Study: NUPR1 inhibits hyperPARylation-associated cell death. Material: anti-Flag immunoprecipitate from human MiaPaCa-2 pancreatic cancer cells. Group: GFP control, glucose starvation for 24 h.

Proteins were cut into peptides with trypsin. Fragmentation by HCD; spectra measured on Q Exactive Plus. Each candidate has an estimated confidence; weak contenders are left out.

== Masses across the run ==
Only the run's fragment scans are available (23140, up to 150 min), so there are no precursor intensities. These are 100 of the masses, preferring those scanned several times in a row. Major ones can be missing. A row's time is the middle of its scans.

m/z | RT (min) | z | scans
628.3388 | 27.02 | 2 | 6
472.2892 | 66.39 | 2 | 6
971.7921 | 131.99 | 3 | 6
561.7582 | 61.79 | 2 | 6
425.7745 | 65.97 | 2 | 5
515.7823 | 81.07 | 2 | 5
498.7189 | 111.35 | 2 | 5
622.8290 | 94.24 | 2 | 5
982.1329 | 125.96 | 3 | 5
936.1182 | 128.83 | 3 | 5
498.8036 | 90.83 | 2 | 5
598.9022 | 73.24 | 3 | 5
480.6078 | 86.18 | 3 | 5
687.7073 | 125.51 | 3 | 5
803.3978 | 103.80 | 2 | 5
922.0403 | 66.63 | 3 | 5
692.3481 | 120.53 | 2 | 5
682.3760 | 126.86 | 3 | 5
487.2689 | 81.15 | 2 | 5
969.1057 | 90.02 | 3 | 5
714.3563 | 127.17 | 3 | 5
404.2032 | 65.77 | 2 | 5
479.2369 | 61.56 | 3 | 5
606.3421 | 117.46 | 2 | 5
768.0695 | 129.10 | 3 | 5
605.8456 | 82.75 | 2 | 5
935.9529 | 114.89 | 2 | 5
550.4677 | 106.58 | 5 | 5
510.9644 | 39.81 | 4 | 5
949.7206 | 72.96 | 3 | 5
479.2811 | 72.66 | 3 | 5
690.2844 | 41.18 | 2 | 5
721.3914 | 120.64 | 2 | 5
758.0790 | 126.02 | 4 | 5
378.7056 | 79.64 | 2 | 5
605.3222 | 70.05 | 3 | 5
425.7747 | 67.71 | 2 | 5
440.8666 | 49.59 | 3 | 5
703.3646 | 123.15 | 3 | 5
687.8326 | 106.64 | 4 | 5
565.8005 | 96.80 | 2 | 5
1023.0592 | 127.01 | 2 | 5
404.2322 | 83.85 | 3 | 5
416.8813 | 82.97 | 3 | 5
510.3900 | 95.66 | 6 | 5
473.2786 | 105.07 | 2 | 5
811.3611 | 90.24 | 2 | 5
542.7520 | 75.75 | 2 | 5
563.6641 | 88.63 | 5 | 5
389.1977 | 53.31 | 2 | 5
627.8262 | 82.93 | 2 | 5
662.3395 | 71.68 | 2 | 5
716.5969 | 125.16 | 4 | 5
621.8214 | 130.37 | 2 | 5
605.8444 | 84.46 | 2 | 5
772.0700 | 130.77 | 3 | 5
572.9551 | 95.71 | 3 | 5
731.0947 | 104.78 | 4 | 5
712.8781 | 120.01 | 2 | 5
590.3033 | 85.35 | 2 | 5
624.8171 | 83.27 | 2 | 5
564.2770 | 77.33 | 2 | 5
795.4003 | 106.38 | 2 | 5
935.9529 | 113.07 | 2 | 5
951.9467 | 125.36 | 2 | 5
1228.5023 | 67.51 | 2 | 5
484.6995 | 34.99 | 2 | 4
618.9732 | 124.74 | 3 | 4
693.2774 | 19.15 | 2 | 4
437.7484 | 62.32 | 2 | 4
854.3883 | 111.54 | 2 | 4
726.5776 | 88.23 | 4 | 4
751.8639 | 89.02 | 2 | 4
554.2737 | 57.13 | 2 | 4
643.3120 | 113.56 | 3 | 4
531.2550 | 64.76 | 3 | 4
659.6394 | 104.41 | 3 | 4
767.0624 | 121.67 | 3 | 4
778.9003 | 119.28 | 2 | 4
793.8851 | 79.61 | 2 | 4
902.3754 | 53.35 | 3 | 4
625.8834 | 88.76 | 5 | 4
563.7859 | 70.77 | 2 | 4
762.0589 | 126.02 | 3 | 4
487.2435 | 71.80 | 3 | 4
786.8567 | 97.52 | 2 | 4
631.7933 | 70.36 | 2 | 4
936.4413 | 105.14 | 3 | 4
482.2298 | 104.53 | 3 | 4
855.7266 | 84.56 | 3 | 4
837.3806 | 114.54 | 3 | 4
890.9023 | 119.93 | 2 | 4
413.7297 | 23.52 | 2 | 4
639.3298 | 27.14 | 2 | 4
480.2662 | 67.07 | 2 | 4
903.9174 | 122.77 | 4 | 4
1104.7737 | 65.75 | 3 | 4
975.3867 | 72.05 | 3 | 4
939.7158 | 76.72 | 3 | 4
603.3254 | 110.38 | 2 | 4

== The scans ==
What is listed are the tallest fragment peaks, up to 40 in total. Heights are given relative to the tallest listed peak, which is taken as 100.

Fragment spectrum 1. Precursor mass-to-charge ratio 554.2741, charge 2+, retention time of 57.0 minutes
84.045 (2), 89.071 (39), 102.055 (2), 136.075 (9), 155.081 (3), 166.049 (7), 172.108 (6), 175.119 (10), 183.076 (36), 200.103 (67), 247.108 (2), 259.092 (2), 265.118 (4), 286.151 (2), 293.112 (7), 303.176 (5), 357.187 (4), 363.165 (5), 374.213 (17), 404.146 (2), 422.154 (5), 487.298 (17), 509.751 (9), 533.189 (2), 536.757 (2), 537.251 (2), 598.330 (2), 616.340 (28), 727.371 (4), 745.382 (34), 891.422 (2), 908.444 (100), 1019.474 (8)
Best candidate: AQYEEIAQR, 99%
Annotation: immonium E-H2O = 84.045, immonium E = 102.055, immonium Y = 136.075, a2 = 172.108, y1 = 175.119, b2-NH3 = 183.076, b2 = 200.103, int. EE = 259.092, int. YE-CO = 265.118, y2-NH3 = 286.151, int. YE = 293.112, y2 = 303.176, y3-NH3 = 357.187, b3 = 363.165, y3 = 374.213, int. YEE-H2O = 404.146, int. YEE = 422.154, y4 = 487.298, y8-H2O^2+ = 509.751, y5-H2O = 598.330, y5 = 616.340, y6-H2O = 727.371, y6 = 745.382, y7-NH3 = 891.422, y7 = 908.444, y8-NH3 = 1019.474

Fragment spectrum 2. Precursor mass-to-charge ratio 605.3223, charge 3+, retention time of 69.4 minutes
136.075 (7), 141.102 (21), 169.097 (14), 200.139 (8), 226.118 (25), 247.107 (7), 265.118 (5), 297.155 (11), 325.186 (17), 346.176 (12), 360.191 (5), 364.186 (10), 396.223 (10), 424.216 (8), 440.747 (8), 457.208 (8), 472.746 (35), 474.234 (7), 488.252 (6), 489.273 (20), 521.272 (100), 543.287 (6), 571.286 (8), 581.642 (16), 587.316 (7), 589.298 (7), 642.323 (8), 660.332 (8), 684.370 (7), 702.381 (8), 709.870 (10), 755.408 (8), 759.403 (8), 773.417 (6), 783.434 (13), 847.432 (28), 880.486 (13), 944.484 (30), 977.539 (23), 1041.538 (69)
Best candidate: APQVYTIPPPKEQM[Oxidation]AK, 90%
Annotation: immonium Y = 136.075, a2 = 141.102, b2 = 169.097, y2-H2O = 200.139, int. PQ = 226.118, int. YT-H2O = 247.107, int. YT = 265.118, b3 = 297.155, int. PQV = 325.186, int. VYT-H2O = 346.176, int. VYT = 364.186, b4 = 396.223, y7^2+ = 424.216, y8-CH4SO^2+ = 440.747, y8^2+ = 472.746, int. PQVY = 488.252, y9-CH4SO^2+ = 489.273, y9^2+ = 521.272, y15^3+ = 581.642, int. PQVYT = 589.298, b6-H2O = 642.323, b6 = 660.332, int. PQVYTI = 702.381, y12^2+ = 709.870, b7-H2O = 755.408, y13^2+ = 759.403, b7 = 773.417, y7-CH4SO = 783.434, y7 = 847.432, y8-CH4SO = 880.486, y8 = 944.484, y9-CH4SO = 977.539, y9 = 1041.538

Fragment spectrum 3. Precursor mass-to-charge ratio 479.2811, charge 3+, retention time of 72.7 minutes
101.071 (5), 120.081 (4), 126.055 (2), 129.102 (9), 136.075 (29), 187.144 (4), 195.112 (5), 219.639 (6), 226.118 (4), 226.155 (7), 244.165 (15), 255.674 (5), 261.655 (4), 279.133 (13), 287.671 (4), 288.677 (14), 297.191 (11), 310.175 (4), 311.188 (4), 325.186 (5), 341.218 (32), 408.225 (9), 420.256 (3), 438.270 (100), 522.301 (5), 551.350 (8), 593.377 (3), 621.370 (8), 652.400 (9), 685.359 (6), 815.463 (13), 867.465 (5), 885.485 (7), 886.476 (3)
Best candidate: PKAPQVYTIPPPK, 99%
Annotation: immonium Q = 101.071, y1-H2O = 129.102, immonium Y = 136.075, int. PP = 195.112, y4^2+ = 219.639, int. PQ = 226.118, b2 = 226.155, y2 = 244.165, b5^2+ = 261.655, b3 = 297.191, b6^2+ = 311.188, int. PQV = 325.186, y3 = 341.218, y4-H2O = 420.256, y4 = 438.270, b5 = 522.301, y5 = 551.350, a6 = 593.377, b6 = 621.370, y6 = 652.400, y7 = 815.463, b8-H2O = 867.465, b8 = 885.485

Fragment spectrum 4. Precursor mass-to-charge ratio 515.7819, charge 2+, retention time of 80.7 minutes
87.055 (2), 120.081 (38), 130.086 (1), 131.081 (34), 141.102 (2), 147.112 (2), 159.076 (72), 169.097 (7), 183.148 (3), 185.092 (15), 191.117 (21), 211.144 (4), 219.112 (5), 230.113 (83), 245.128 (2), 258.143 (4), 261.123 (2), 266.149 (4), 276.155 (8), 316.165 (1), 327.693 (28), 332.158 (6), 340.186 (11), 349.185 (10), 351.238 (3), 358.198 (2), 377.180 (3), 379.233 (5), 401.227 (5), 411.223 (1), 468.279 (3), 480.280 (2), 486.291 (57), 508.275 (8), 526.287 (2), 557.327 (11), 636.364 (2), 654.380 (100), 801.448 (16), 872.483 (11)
Best candidate: SAAFPAPIEK, 99%
Annotation: immonium F = 120.081, y1-NH3 = 130.086, a2 = 131.081, int. PA-CO = 141.102, y1 = 147.112, b2 = 159.076, int. PA = 169.097, int. PI-CO = 183.148, int. AF-CO = 191.117, int. PI = 211.144, int. AF = 219.112, b3 = 230.113, int. FP = 245.128, y2-H2O = 258.143, int. PAP = 266.149, y2 = 276.155, int. AFP = 316.165, y6^2+ = 327.693, int. PIE = 340.186, a4 = 349.185, b4 = 377.180, int. PAPI = 379.233, y7^2+ = 401.227, int. APIE = 411.223, y4-H2O = 468.279, y4 = 486.291, int. PAPIE = 508.275, y5 = 557.327, y6-H2O = 636.364, y6 = 654.380, y7 = 801.448, y8 = 872.483

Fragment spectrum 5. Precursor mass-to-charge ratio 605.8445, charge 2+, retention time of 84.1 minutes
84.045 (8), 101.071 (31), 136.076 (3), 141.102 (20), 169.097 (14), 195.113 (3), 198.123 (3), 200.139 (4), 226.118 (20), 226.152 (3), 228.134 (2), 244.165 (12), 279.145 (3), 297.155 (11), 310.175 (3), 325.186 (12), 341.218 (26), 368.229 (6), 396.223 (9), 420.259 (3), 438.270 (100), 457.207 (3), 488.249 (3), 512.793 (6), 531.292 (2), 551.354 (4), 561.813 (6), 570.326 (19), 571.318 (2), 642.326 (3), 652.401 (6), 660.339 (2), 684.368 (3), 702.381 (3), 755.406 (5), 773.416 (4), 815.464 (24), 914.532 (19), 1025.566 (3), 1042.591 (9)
Relative to scan 3, this peptide measures about 225.15 Da lighter. Shared peaks include that scan's y2, y3, y4, y5, y6 and y7. Moved by the same mass: that scan's b5 to 297.155 (b3 here), b6 to 396.223 (b4 here), b8 to 660.339 (b6 here).
Best candidate: APQVYTIPPPK, 99%
Annotation: immonium Q-NH3 = 84.045, immonium Q = 101.071, immonium Y = 136.076, a2 = 141.102, b2 = 169.097, int. PP = 195.113, int. PQ-CO = 198.123, int. QV-CO = 200.139, int. PQ = 226.118, y2-H2O = 226.152, int. QV = 228.134, y2 = 244.165, b3-H2O = 279.145, b3 = 297.155, int. PQV = 325.186, y3 = 341.218, a4 = 368.229, b4 = 396.223, y4-H2O = 420.259, y4 = 438.270, int. PQVY = 488.249, y9-H2O^2+ = 512.793, y5 = 551.354, y10-NH3^2+ = 561.813, y10^2+ = 570.326, b6-H2O = 642.326, y6 = 652.401, b6 = 660.339, int. PQVYTI = 702.381, b7-H2O = 755.406, b7 = 773.416, y7 = 815.464, y8 = 914.532, y9-NH3 = 1025.566, y9 = 1042.591

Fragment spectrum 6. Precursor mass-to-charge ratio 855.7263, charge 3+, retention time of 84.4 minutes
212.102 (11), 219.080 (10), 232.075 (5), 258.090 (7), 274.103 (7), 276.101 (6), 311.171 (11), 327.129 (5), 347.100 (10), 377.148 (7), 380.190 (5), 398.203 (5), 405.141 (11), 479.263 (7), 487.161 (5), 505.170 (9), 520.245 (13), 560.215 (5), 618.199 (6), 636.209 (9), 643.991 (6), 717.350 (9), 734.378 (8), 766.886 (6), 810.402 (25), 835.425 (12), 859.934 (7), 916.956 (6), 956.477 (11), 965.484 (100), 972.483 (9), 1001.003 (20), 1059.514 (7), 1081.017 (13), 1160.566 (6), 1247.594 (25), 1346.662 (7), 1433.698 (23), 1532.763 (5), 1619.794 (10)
Best candidate: MSGEC[Carbamidomethyl]APNVSVSVSTSHTTISGGGSR, 99%
Annotation: int. PN = 212.102, b2 = 219.080, int. C[Carbamidomethyl]A = 232.075, b3-H2O = 258.090, int. SGE = 274.103, b3 = 276.101, int. PNV = 311.171, int. GEC[Carbamidomethyl] = 347.100, a4 = 377.148, int. PNVS = 398.203, b4 = 405.141, y6 = 520.245, b6-H2O = 618.199, b6 = 636.209, y15^2+ = 717.350, y8 = 734.378, y16^2+ = 766.886, y17^2+ = 810.402, y9 = 835.425, y18^2+ = 859.934, y19^2+ = 916.956, y20-H2O^2+ = 956.477, y20^2+ = 965.484, y10 = 972.483, y21^2+ = 1001.003, y11 = 1059.514, y22^2+ = 1081.017, y12 = 1160.566, y13 = 1247.594, y14 = 1346.662, y15 = 1433.698, y16 = 1532.763, y17 = 1619.794

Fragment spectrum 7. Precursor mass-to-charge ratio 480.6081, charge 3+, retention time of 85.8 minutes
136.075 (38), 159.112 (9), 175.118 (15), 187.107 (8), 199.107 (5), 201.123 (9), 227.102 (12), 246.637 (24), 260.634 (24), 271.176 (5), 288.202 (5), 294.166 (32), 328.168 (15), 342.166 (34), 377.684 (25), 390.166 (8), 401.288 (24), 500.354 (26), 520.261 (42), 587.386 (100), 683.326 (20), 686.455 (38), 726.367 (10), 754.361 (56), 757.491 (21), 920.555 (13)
Best candidate: RHPEYAVSVLLR, 99%
Annotation: immonium Y = 136.075, y1 = 175.118, b3-H2O^2+ = 187.107, int. PE-CO = 199.107, int. PE = 227.102, b4^2+ = 260.634, y2-NH3 = 271.176, y2 = 288.202, b2 = 294.166, b5^2+ = 342.166, b6^2+ = 377.684, int. PEY = 390.166, y3 = 401.288, y4 = 500.354, b4 = 520.261, y5 = 587.386, b5 = 683.326, y6 = 686.455, a6 = 726.367, b6 = 754.361, y7 = 757.491, y8 = 920.555

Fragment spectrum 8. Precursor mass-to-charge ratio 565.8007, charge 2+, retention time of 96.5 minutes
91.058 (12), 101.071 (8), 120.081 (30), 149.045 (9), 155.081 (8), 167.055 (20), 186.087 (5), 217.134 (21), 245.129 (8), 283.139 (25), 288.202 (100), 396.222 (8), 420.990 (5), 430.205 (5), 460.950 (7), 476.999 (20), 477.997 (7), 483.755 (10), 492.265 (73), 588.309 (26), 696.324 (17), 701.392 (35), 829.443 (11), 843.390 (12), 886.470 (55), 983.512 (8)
Best candidate: FPGQLNADLR, 99%
Annotation: immonium Q = 101.071, immonium F = 120.081, int. PG = 155.081, int. GQ = 186.087, a2 = 217.134, b2 = 245.129, int. PGQ = 283.139, y2 = 288.202, int. PGQL = 396.222, b4 = 430.205, y9-NH3^2+ = 483.755, y9^2+ = 492.265, y5 = 588.309, y6 = 701.392, y7 = 829.443, b8 = 843.390, y8 = 886.470, y9 = 983.512

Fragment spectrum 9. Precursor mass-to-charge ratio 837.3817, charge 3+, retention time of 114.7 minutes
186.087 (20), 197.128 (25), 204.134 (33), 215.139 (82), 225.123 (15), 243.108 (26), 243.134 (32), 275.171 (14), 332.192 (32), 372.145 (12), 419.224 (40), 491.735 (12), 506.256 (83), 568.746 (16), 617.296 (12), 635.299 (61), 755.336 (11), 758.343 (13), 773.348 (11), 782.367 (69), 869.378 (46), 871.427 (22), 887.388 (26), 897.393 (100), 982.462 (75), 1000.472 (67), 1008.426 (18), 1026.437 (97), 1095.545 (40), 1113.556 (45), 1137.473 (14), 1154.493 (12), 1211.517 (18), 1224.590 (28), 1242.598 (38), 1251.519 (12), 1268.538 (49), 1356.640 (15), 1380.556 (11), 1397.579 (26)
Best candidate: EIETYHNLLEGGQEDFESSGAGK, 99%
Annotation: int. GQ = 186.087, y2 = 204.134, a2 = 215.139, b2-H2O = 225.123, int. GGQ = 243.108, b2 = 243.134, y3 = 275.171, y4 = 332.192, y5 = 419.224, b8-H2O^2+ = 491.735, y6 = 506.256, y11-H2O^2+ = 568.746, y7 = 635.299, b6-H2O = 755.336, b6 = 773.348, y8 = 782.367, b7-H2O = 869.378, b7 = 887.388, y9 = 897.393, b8-H2O = 982.462, b8 = 1000.472, y10-H2O = 1008.426, y10 = 1026.437, b9-H2O = 1095.545, b9 = 1113.556, y11-NH3 = 1137.473, y11 = 1154.493, y12 = 1211.517, b10-H2O = 1224.590, b10 = 1242.598, y13-NH3 = 1251.519, y13 = 1268.538, b12 = 1356.640, y14-NH3 = 1380.556, y14 = 1397.579

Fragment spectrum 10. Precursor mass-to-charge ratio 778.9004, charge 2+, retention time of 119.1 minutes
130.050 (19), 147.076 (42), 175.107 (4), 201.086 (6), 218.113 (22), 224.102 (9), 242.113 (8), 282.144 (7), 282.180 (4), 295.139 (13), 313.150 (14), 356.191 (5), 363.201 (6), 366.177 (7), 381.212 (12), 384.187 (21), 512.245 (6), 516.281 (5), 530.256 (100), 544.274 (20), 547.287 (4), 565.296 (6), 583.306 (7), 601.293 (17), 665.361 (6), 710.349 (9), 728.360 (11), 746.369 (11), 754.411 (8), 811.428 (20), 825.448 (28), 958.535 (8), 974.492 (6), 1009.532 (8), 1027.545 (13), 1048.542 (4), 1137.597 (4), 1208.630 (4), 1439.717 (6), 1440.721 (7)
Best candidate: TTPPSVYPLAPGSAAQ, 90%
Annotation: y1-NH3 = 130.050, y1 = 147.076, a2 = 175.107, y2-NH3 = 201.086, y2 = 218.113, int. PGS-H2O = 224.102, int. PGS = 242.113, b3-H2O = 282.144, int. PLA = 282.180, int. APGS = 313.150, int. PPSV = 381.212, int. PGSAA = 384.187, y6-H2O = 512.245, y6 = 530.256, int. PPSVY = 544.274, b6-H2O = 565.296, b6 = 583.306, y7 = 601.293, b7-H2O = 728.360, b7 = 746.369, y9 = 811.428, y10 = 974.492, b10-H2O = 1009.532, b10 = 1027.545

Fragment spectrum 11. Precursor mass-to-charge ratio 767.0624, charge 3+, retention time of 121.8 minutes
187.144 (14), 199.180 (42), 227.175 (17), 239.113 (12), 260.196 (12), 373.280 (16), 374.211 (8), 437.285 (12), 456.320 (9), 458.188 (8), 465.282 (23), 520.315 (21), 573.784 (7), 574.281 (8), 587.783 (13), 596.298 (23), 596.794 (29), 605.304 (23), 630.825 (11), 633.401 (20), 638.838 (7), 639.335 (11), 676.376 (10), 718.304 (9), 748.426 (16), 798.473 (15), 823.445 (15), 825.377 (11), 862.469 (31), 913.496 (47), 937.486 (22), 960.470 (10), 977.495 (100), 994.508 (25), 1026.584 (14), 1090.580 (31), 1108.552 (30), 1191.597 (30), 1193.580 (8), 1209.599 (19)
Best candidate: IITHPNFNGNTLDNDIM[Oxidation]LIK, 99%
Annotation: y3^2+ = 187.144, a2 = 199.180, b2 = 227.175, int. TH = 239.113, y2 = 260.196, y3 = 373.280, int. IM[Oxidation]L = 374.211, a4 = 437.285, y4-CH4SO = 456.320, int. LDND = 458.188, b4 = 465.282, y4 = 520.315, b11-H2O^2+ = 596.298, b11-NH3^2+ = 596.794, b11^2+ = 605.304, y5 = 633.401, b6 = 676.376, y6 = 748.426, y7-CH4SO = 798.473, b7 = 823.445, b15-NH3^2+ = 825.377, y7 = 862.469, y8-CH4SO = 913.496, b8 = 937.486, y8-NH3 = 960.470, y8 = 977.495, b9 = 994.508, y9-CH4SO = 1026.584, y9 = 1090.580, b10 = 1108.552, b11-H2O = 1191.597, b11 = 1209.599

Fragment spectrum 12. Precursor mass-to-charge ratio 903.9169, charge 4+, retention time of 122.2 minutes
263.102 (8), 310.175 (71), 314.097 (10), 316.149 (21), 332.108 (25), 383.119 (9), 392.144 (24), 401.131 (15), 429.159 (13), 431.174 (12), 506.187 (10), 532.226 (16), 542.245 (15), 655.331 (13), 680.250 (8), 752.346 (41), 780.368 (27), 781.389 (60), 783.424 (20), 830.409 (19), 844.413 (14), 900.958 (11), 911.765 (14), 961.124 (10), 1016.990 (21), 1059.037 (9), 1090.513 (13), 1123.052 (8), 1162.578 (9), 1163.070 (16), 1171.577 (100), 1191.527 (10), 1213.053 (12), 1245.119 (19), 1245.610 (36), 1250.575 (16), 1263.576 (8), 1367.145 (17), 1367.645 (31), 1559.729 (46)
Best candidate: SIDDTSNFDEFPESDILKPTVATSNHPETDYK, 90%
Annotation: int. FD = 263.102, y2 = 310.175, int. DDT-H2O = 314.097, b3 = 316.149, int. DDT = 332.108, int. FDE = 392.144, int. PESD = 429.159, b4 = 431.174, int. NFDE = 506.187, b5 = 532.226, int. PESDI = 542.245, int. PESDIL = 655.331, y6 = 752.346, y14^2+ = 780.368, y21^3+ = 781.389, y22^3+ = 830.409, y15^2+ = 844.413, y16^2+ = 900.958, y24^3+ = 911.765, y20^2+ = 1123.052, y21-H2O^2+ = 1162.578, y21-NH3^2+ = 1163.070, y21^2+ = 1171.577, y10 = 1191.527, y22^2+ = 1245.119, y22^2+ 13C = 1245.610, y24^2+ = 1367.145, y24^2+ 13C = 1367.645, y14 = 1559.729

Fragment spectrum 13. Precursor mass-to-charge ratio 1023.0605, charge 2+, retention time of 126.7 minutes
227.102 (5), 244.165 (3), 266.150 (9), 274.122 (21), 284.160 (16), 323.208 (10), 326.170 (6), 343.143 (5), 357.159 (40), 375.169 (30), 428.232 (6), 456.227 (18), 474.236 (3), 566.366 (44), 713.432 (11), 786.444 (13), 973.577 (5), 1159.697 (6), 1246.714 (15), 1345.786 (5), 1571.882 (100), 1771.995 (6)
Best candidate: IC[Carbamidomethyl]TVPEVSSVFIFPPKPK, 99%
Annotation: int. PE = 227.102, y2 = 244.165, b2 = 274.122, int. PPK = 323.208, int. VPE = 326.170, b3-H2O = 357.159, b3 = 375.169, b4-H2O = 456.227, b4 = 474.236, y5 = 566.366, y6 = 713.432, y14^2+ = 786.444, y8 = 973.577, y11 = 1246.714, y12 = 1345.786, y14 = 1571.882, y16 = 1771.995

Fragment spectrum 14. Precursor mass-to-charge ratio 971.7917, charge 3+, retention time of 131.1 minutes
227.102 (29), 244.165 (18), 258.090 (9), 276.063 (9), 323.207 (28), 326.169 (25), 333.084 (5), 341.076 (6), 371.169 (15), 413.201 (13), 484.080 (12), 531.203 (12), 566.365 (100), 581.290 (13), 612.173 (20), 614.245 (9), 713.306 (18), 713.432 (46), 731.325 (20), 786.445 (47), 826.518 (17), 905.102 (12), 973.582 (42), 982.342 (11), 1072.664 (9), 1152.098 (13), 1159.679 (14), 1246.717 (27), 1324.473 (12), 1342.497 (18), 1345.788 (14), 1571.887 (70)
Compared with scan 13, the neutral mass is about 868.25 Da heavier. The peaks in common include that scan's y2, y5, y6, y8, y11, y12, y14 and y14^2+. Shifted by that mass: that scan's b4 to 1342.497 (b11 here).
Best candidate: DC[Carbamidomethyl]GC[Trioxidation]KPC[Carbamidomethyl]IC[Carbamidomethyl]TVPEVSSVFIFPPKPK, 90%
Annotation: int. PE = 227.102, y2 = 244.165, int. PC[Carbamidomethyl] = 258.090, b2 = 276.063, int. PPK = 323.207, int. VPE = 326.169, b3 = 333.084, int. PEVS = 413.201, b4 = 484.080, int. PC[Carbamidomethyl]IC[Carbamidomethyl] = 531.203, y5 = 566.365, b5 = 612.173, y6 = 713.432, int. PC[Carbamidomethyl]IC[Carbamidomethyl]TV = 731.325, y14^2+ = 786.445, y7 = 826.518, y8 = 973.582, b8 = 982.342, y9 = 1072.664, y10 = 1159.679, y11 = 1246.717, b11-H2O = 1324.473, b11 = 1342.497, y12 = 1345.788, y14 = 1571.887

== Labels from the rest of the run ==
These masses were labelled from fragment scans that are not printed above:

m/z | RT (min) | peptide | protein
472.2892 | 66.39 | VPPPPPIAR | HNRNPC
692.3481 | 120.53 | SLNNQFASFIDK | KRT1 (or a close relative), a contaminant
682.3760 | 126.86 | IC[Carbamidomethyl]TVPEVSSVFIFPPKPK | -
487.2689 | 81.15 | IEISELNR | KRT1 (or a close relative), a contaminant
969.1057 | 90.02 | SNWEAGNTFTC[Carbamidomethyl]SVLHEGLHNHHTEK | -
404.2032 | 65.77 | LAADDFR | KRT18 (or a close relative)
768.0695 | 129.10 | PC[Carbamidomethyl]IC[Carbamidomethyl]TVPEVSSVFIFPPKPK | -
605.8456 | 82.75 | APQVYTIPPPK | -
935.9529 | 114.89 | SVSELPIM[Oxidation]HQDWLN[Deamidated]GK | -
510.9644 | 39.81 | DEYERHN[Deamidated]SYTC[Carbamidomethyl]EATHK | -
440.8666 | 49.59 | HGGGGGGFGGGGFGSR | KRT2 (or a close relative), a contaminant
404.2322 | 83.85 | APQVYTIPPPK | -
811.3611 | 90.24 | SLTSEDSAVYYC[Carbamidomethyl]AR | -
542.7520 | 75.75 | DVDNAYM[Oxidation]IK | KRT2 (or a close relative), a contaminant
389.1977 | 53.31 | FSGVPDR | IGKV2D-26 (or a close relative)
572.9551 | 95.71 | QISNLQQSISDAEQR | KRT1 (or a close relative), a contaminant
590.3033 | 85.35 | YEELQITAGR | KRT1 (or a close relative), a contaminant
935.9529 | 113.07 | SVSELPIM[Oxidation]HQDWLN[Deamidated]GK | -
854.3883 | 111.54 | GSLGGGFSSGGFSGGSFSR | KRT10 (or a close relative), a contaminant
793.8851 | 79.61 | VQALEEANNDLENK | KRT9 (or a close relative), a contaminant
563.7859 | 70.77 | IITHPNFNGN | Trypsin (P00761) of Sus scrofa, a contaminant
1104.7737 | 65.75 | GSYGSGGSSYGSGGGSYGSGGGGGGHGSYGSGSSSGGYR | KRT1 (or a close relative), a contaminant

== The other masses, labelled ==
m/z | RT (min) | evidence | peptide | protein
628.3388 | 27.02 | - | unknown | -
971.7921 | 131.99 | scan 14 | DC[Carbamidomethyl]GC[Trioxidation]KPC[Carbamidomethyl]IC[Carbamidomethyl]TVPEVSSVFIFPPKPK | -
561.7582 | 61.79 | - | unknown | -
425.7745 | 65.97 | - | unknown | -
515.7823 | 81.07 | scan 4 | SAAFPAPIEK | -
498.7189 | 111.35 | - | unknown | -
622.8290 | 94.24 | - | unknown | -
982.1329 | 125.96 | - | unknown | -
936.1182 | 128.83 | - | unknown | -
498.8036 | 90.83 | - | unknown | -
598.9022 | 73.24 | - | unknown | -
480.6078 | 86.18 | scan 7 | RHPEYAVSVLLR | ALB of Bos taurus, a contaminant
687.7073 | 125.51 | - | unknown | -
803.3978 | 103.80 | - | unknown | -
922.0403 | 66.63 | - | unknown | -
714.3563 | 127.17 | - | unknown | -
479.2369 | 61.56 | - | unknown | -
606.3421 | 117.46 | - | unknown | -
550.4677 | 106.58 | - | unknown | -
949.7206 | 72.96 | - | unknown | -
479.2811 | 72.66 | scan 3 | PKAPQVYTIPPPK | -
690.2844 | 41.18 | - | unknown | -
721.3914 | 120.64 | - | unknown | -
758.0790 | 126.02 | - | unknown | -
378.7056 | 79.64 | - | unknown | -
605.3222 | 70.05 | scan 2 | APQVYTIPPPKEQM[Oxidation]AK | -
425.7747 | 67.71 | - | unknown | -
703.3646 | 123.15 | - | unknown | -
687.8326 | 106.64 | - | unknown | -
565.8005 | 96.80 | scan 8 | FPGQLNADLR | TUBB4B (or a close relative)
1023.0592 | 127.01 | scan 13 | IC[Carbamidomethyl]TVPEVSSVFIFPPKPK | -
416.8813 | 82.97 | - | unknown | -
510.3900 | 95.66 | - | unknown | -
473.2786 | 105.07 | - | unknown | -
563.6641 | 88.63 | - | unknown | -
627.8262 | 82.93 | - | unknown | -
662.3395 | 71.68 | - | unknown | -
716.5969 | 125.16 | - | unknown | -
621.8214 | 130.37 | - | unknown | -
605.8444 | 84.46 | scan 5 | APQVYTIPPPK | -
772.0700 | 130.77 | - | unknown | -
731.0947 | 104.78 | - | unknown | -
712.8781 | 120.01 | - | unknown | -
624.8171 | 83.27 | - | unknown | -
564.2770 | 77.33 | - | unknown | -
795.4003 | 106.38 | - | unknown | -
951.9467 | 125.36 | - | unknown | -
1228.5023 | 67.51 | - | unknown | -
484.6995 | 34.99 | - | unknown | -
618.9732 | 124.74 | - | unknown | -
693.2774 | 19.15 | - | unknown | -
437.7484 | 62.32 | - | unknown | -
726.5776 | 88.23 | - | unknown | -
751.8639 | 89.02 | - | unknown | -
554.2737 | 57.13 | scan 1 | AQYEEIAQR | KRT2 (or a close relative), a contaminant
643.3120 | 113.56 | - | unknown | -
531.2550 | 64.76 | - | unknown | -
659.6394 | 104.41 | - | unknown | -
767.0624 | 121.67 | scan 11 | IITHPNFNGNTLDNDIM[Oxidation]LIK | Trypsin (P00761) of Sus scrofa, a contaminant
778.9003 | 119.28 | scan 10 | TTPPSVYPLAPGSAAQ | -
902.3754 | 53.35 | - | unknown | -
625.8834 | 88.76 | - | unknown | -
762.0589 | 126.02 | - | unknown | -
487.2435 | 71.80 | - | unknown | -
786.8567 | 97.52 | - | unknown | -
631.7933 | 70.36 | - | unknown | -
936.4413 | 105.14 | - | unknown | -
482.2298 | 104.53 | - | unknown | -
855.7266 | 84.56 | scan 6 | MSGEC[Carbamidomethyl]APNVSVSVSTSHTTISGGGSR | KRT1 (or a close relative), a contaminant
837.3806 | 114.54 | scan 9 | EIETYHNLLEGGQEDFESSGAGK | KRT9 (or a close relative), a contaminant
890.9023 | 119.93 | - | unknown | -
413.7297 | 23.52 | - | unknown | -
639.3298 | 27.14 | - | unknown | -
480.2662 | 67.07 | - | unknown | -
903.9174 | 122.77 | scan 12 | SIDDTSNFDEFPESDILKPTVATSNHPETDYK | STK38
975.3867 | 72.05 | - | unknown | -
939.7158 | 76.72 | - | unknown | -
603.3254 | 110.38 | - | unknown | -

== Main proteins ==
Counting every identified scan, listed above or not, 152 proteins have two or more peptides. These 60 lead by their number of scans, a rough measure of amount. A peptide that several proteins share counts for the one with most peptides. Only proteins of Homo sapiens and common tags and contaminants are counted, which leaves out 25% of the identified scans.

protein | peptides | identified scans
Keratin, type II cytoskeletal 1 (KRT1, P04264), a common contaminant | 33 | 106
Keratin, type I cytoskeletal 9 (KRT9, P35527), a common contaminant | 27 | 88
Trypsin (P00761, Sus scrofa), a common contaminant | 8 | 77
Keratin, type I cytoskeletal 10 (KRT10, P13645), a common contaminant | 27 | 74
Leucine-rich PPR motif-containing protein, mitochondrial (LRPPRC, P42704) | 49 | 69
Serine/threonine-protein kinase 38 (STK38, Q15208) | 22 | 63
Heat shock cognate 71 kDa protein (HSPA8, P11142) | 29 | 57
Actin, cytoplasmic 1 (ACTB, P60709) (or a close relative) | 17 | 57
Immunoglobulin kappa variable 2D-26 (IGKV2D-26, A0A0A0MRZ7) (or a close relative) | 5 | 56
Keratin, type II cytoskeletal 2 epidermal (KRT2, P35908), a common contaminant | 26 | 44
Endoplasmic reticulum chaperone BiP (HSPA5, P11021) | 27 | 40
Kinesin-like protein KIF11 (KIF11, P52732) | 27 | 28
Nucleolin (NCL, P19338) | 19 | 27
Keratin, type II cytoskeletal 5 (KRT5, P13647), a common contaminant | 18 | 25
Vimentin (VIM, P08670) | 21 | 24
Keratin, type II cytoskeletal 8 (KRT8, P05787) | 9 | 22
Stress-70 protein, mitochondrial (HSPA9, P38646) | 15 | 21
Heterogeneous nuclear ribonucleoprotein L (HNRNPL, P14866) | 12 | 17
Peroxiredoxin-1 (PRDX1, Q06830) | 8 | 16
Keratin, type II cytoskeletal 6A (KRT6A, P02538), a common contaminant | 13 | 15
Keratin, type I cytoskeletal 14 (KRT14, P02533), a common contaminant | 12 | 15
Tubulin alpha-1A chain (TUBA1A, Q71U36) (or a close relative) | 10 | 14
Elongation factor 1-alpha 1 (EEF1A1, P68104) (or a close relative) | 8 | 14
E3 ubiquitin-protein ligase TRIM21 (TRIM21, P19474) | 11 | 13
Protein arginine N-methyltransferase 5 (PRMT5, O14744) | 10 | 12
Small ribosomal subunit protein uS3 (RPS3, P23396) | 8 | 12
Neuroblast differentiation-associated protein AHNAK (AHNAK, Q09666) | 10 | 11
Albumin (ALB, P02769, Bos taurus), a common contaminant | 9 | 11
Large ribosomal subunit protein uL3 (RPL3, P39023) | 7 | 11
Tubulin beta-4B chain (TUBB4B, P68371) (or a close relative) | 5 | 11
Keratin, type I cytoskeletal 18 (KRT18, P05783) | 5 | 11
Polyadenylate-binding protein 1 (PABPC1, P11940) | 10 | 10
Large ribosomal subunit protein eL8 (RPL7A, P62424) | 8 | 10
Small ribosomal subunit protein eS1 (RPS3A, P61247) | 8 | 9
Hornerin (HRNR, Q86YZ3), a common contaminant | 6 | 9
Heterogeneous nuclear ribonucleoprotein Q (SYNCRIP, O60506) | 7 | 8
Heterogeneous nuclear ribonucleoprotein K (HNRNPK, P61978) | 7 | 8
Heterogeneous nuclear ribonucleoprotein U (HNRNPU, Q00839) | 6 | 8
Small ribosomal subunit protein eS4, X isoform (RPS4X, P62701) | 6 | 8
Large ribosomal subunit protein uL4 (RPL4, P36578) | 6 | 8
Small ribosomal subunit protein eS8 (RPS8, P62241) | 6 | 8
Large ribosomal subunit protein eL33 (RPL35A, P18077) | 4 | 8
Heat shock protein HSP 90-beta (HSP90AB1, P08238) (or a close relative) | 7 | 7
Heat shock 70 kDa protein 1A (HSPA1A, P0DMV8) | 7 | 7
Polypyrimidine tract-binding protein 1 (PTBP1, P26599) | 6 | 7
Large ribosomal subunit protein eL13 (RPL13, P26373) | 6 | 7
Small ribosomal subunit protein uS17 (RPS11, P62280) | 6 | 7
Small ribosomal subunit protein uS5 (RPS2, P15880) | 6 | 7
Large ribosomal subunit protein uL2 (RPL8, P62917) | 5 | 7
Large ribosomal subunit protein uL10 (RPLP0, P05388) (or a close relative) | 5 | 7
Elongation factor 2 (EEF2, P13639) | 5 | 7
Large ribosomal subunit protein uL30 (RPL7, P18124) | 4 | 7
Heterogeneous nuclear ribonucleoproteins C1/C2 (HNRNPC, P07910) | 3 | 7
Pyruvate kinase PKM (PKM, P14618) | 6 | 6
Large ribosomal subunit protein uL1 (RPL10A, P62906) | 5 | 6
Keratin, type I cytoskeletal 19 (KRT19, P08727) (or a close relative) | 4 | 6
Poly(rC)-binding protein 1 (PCBP1, Q15365) | 5 | 5
Small ribosomal subunit protein uS15 (RPS13, P62277) | 5 | 5
60 kDa heat shock protein, mitochondrial (HSPD1, P10809) | 5 | 5
Heat shock protein 105 kDa (HSPH1, Q92598) | 5 | 5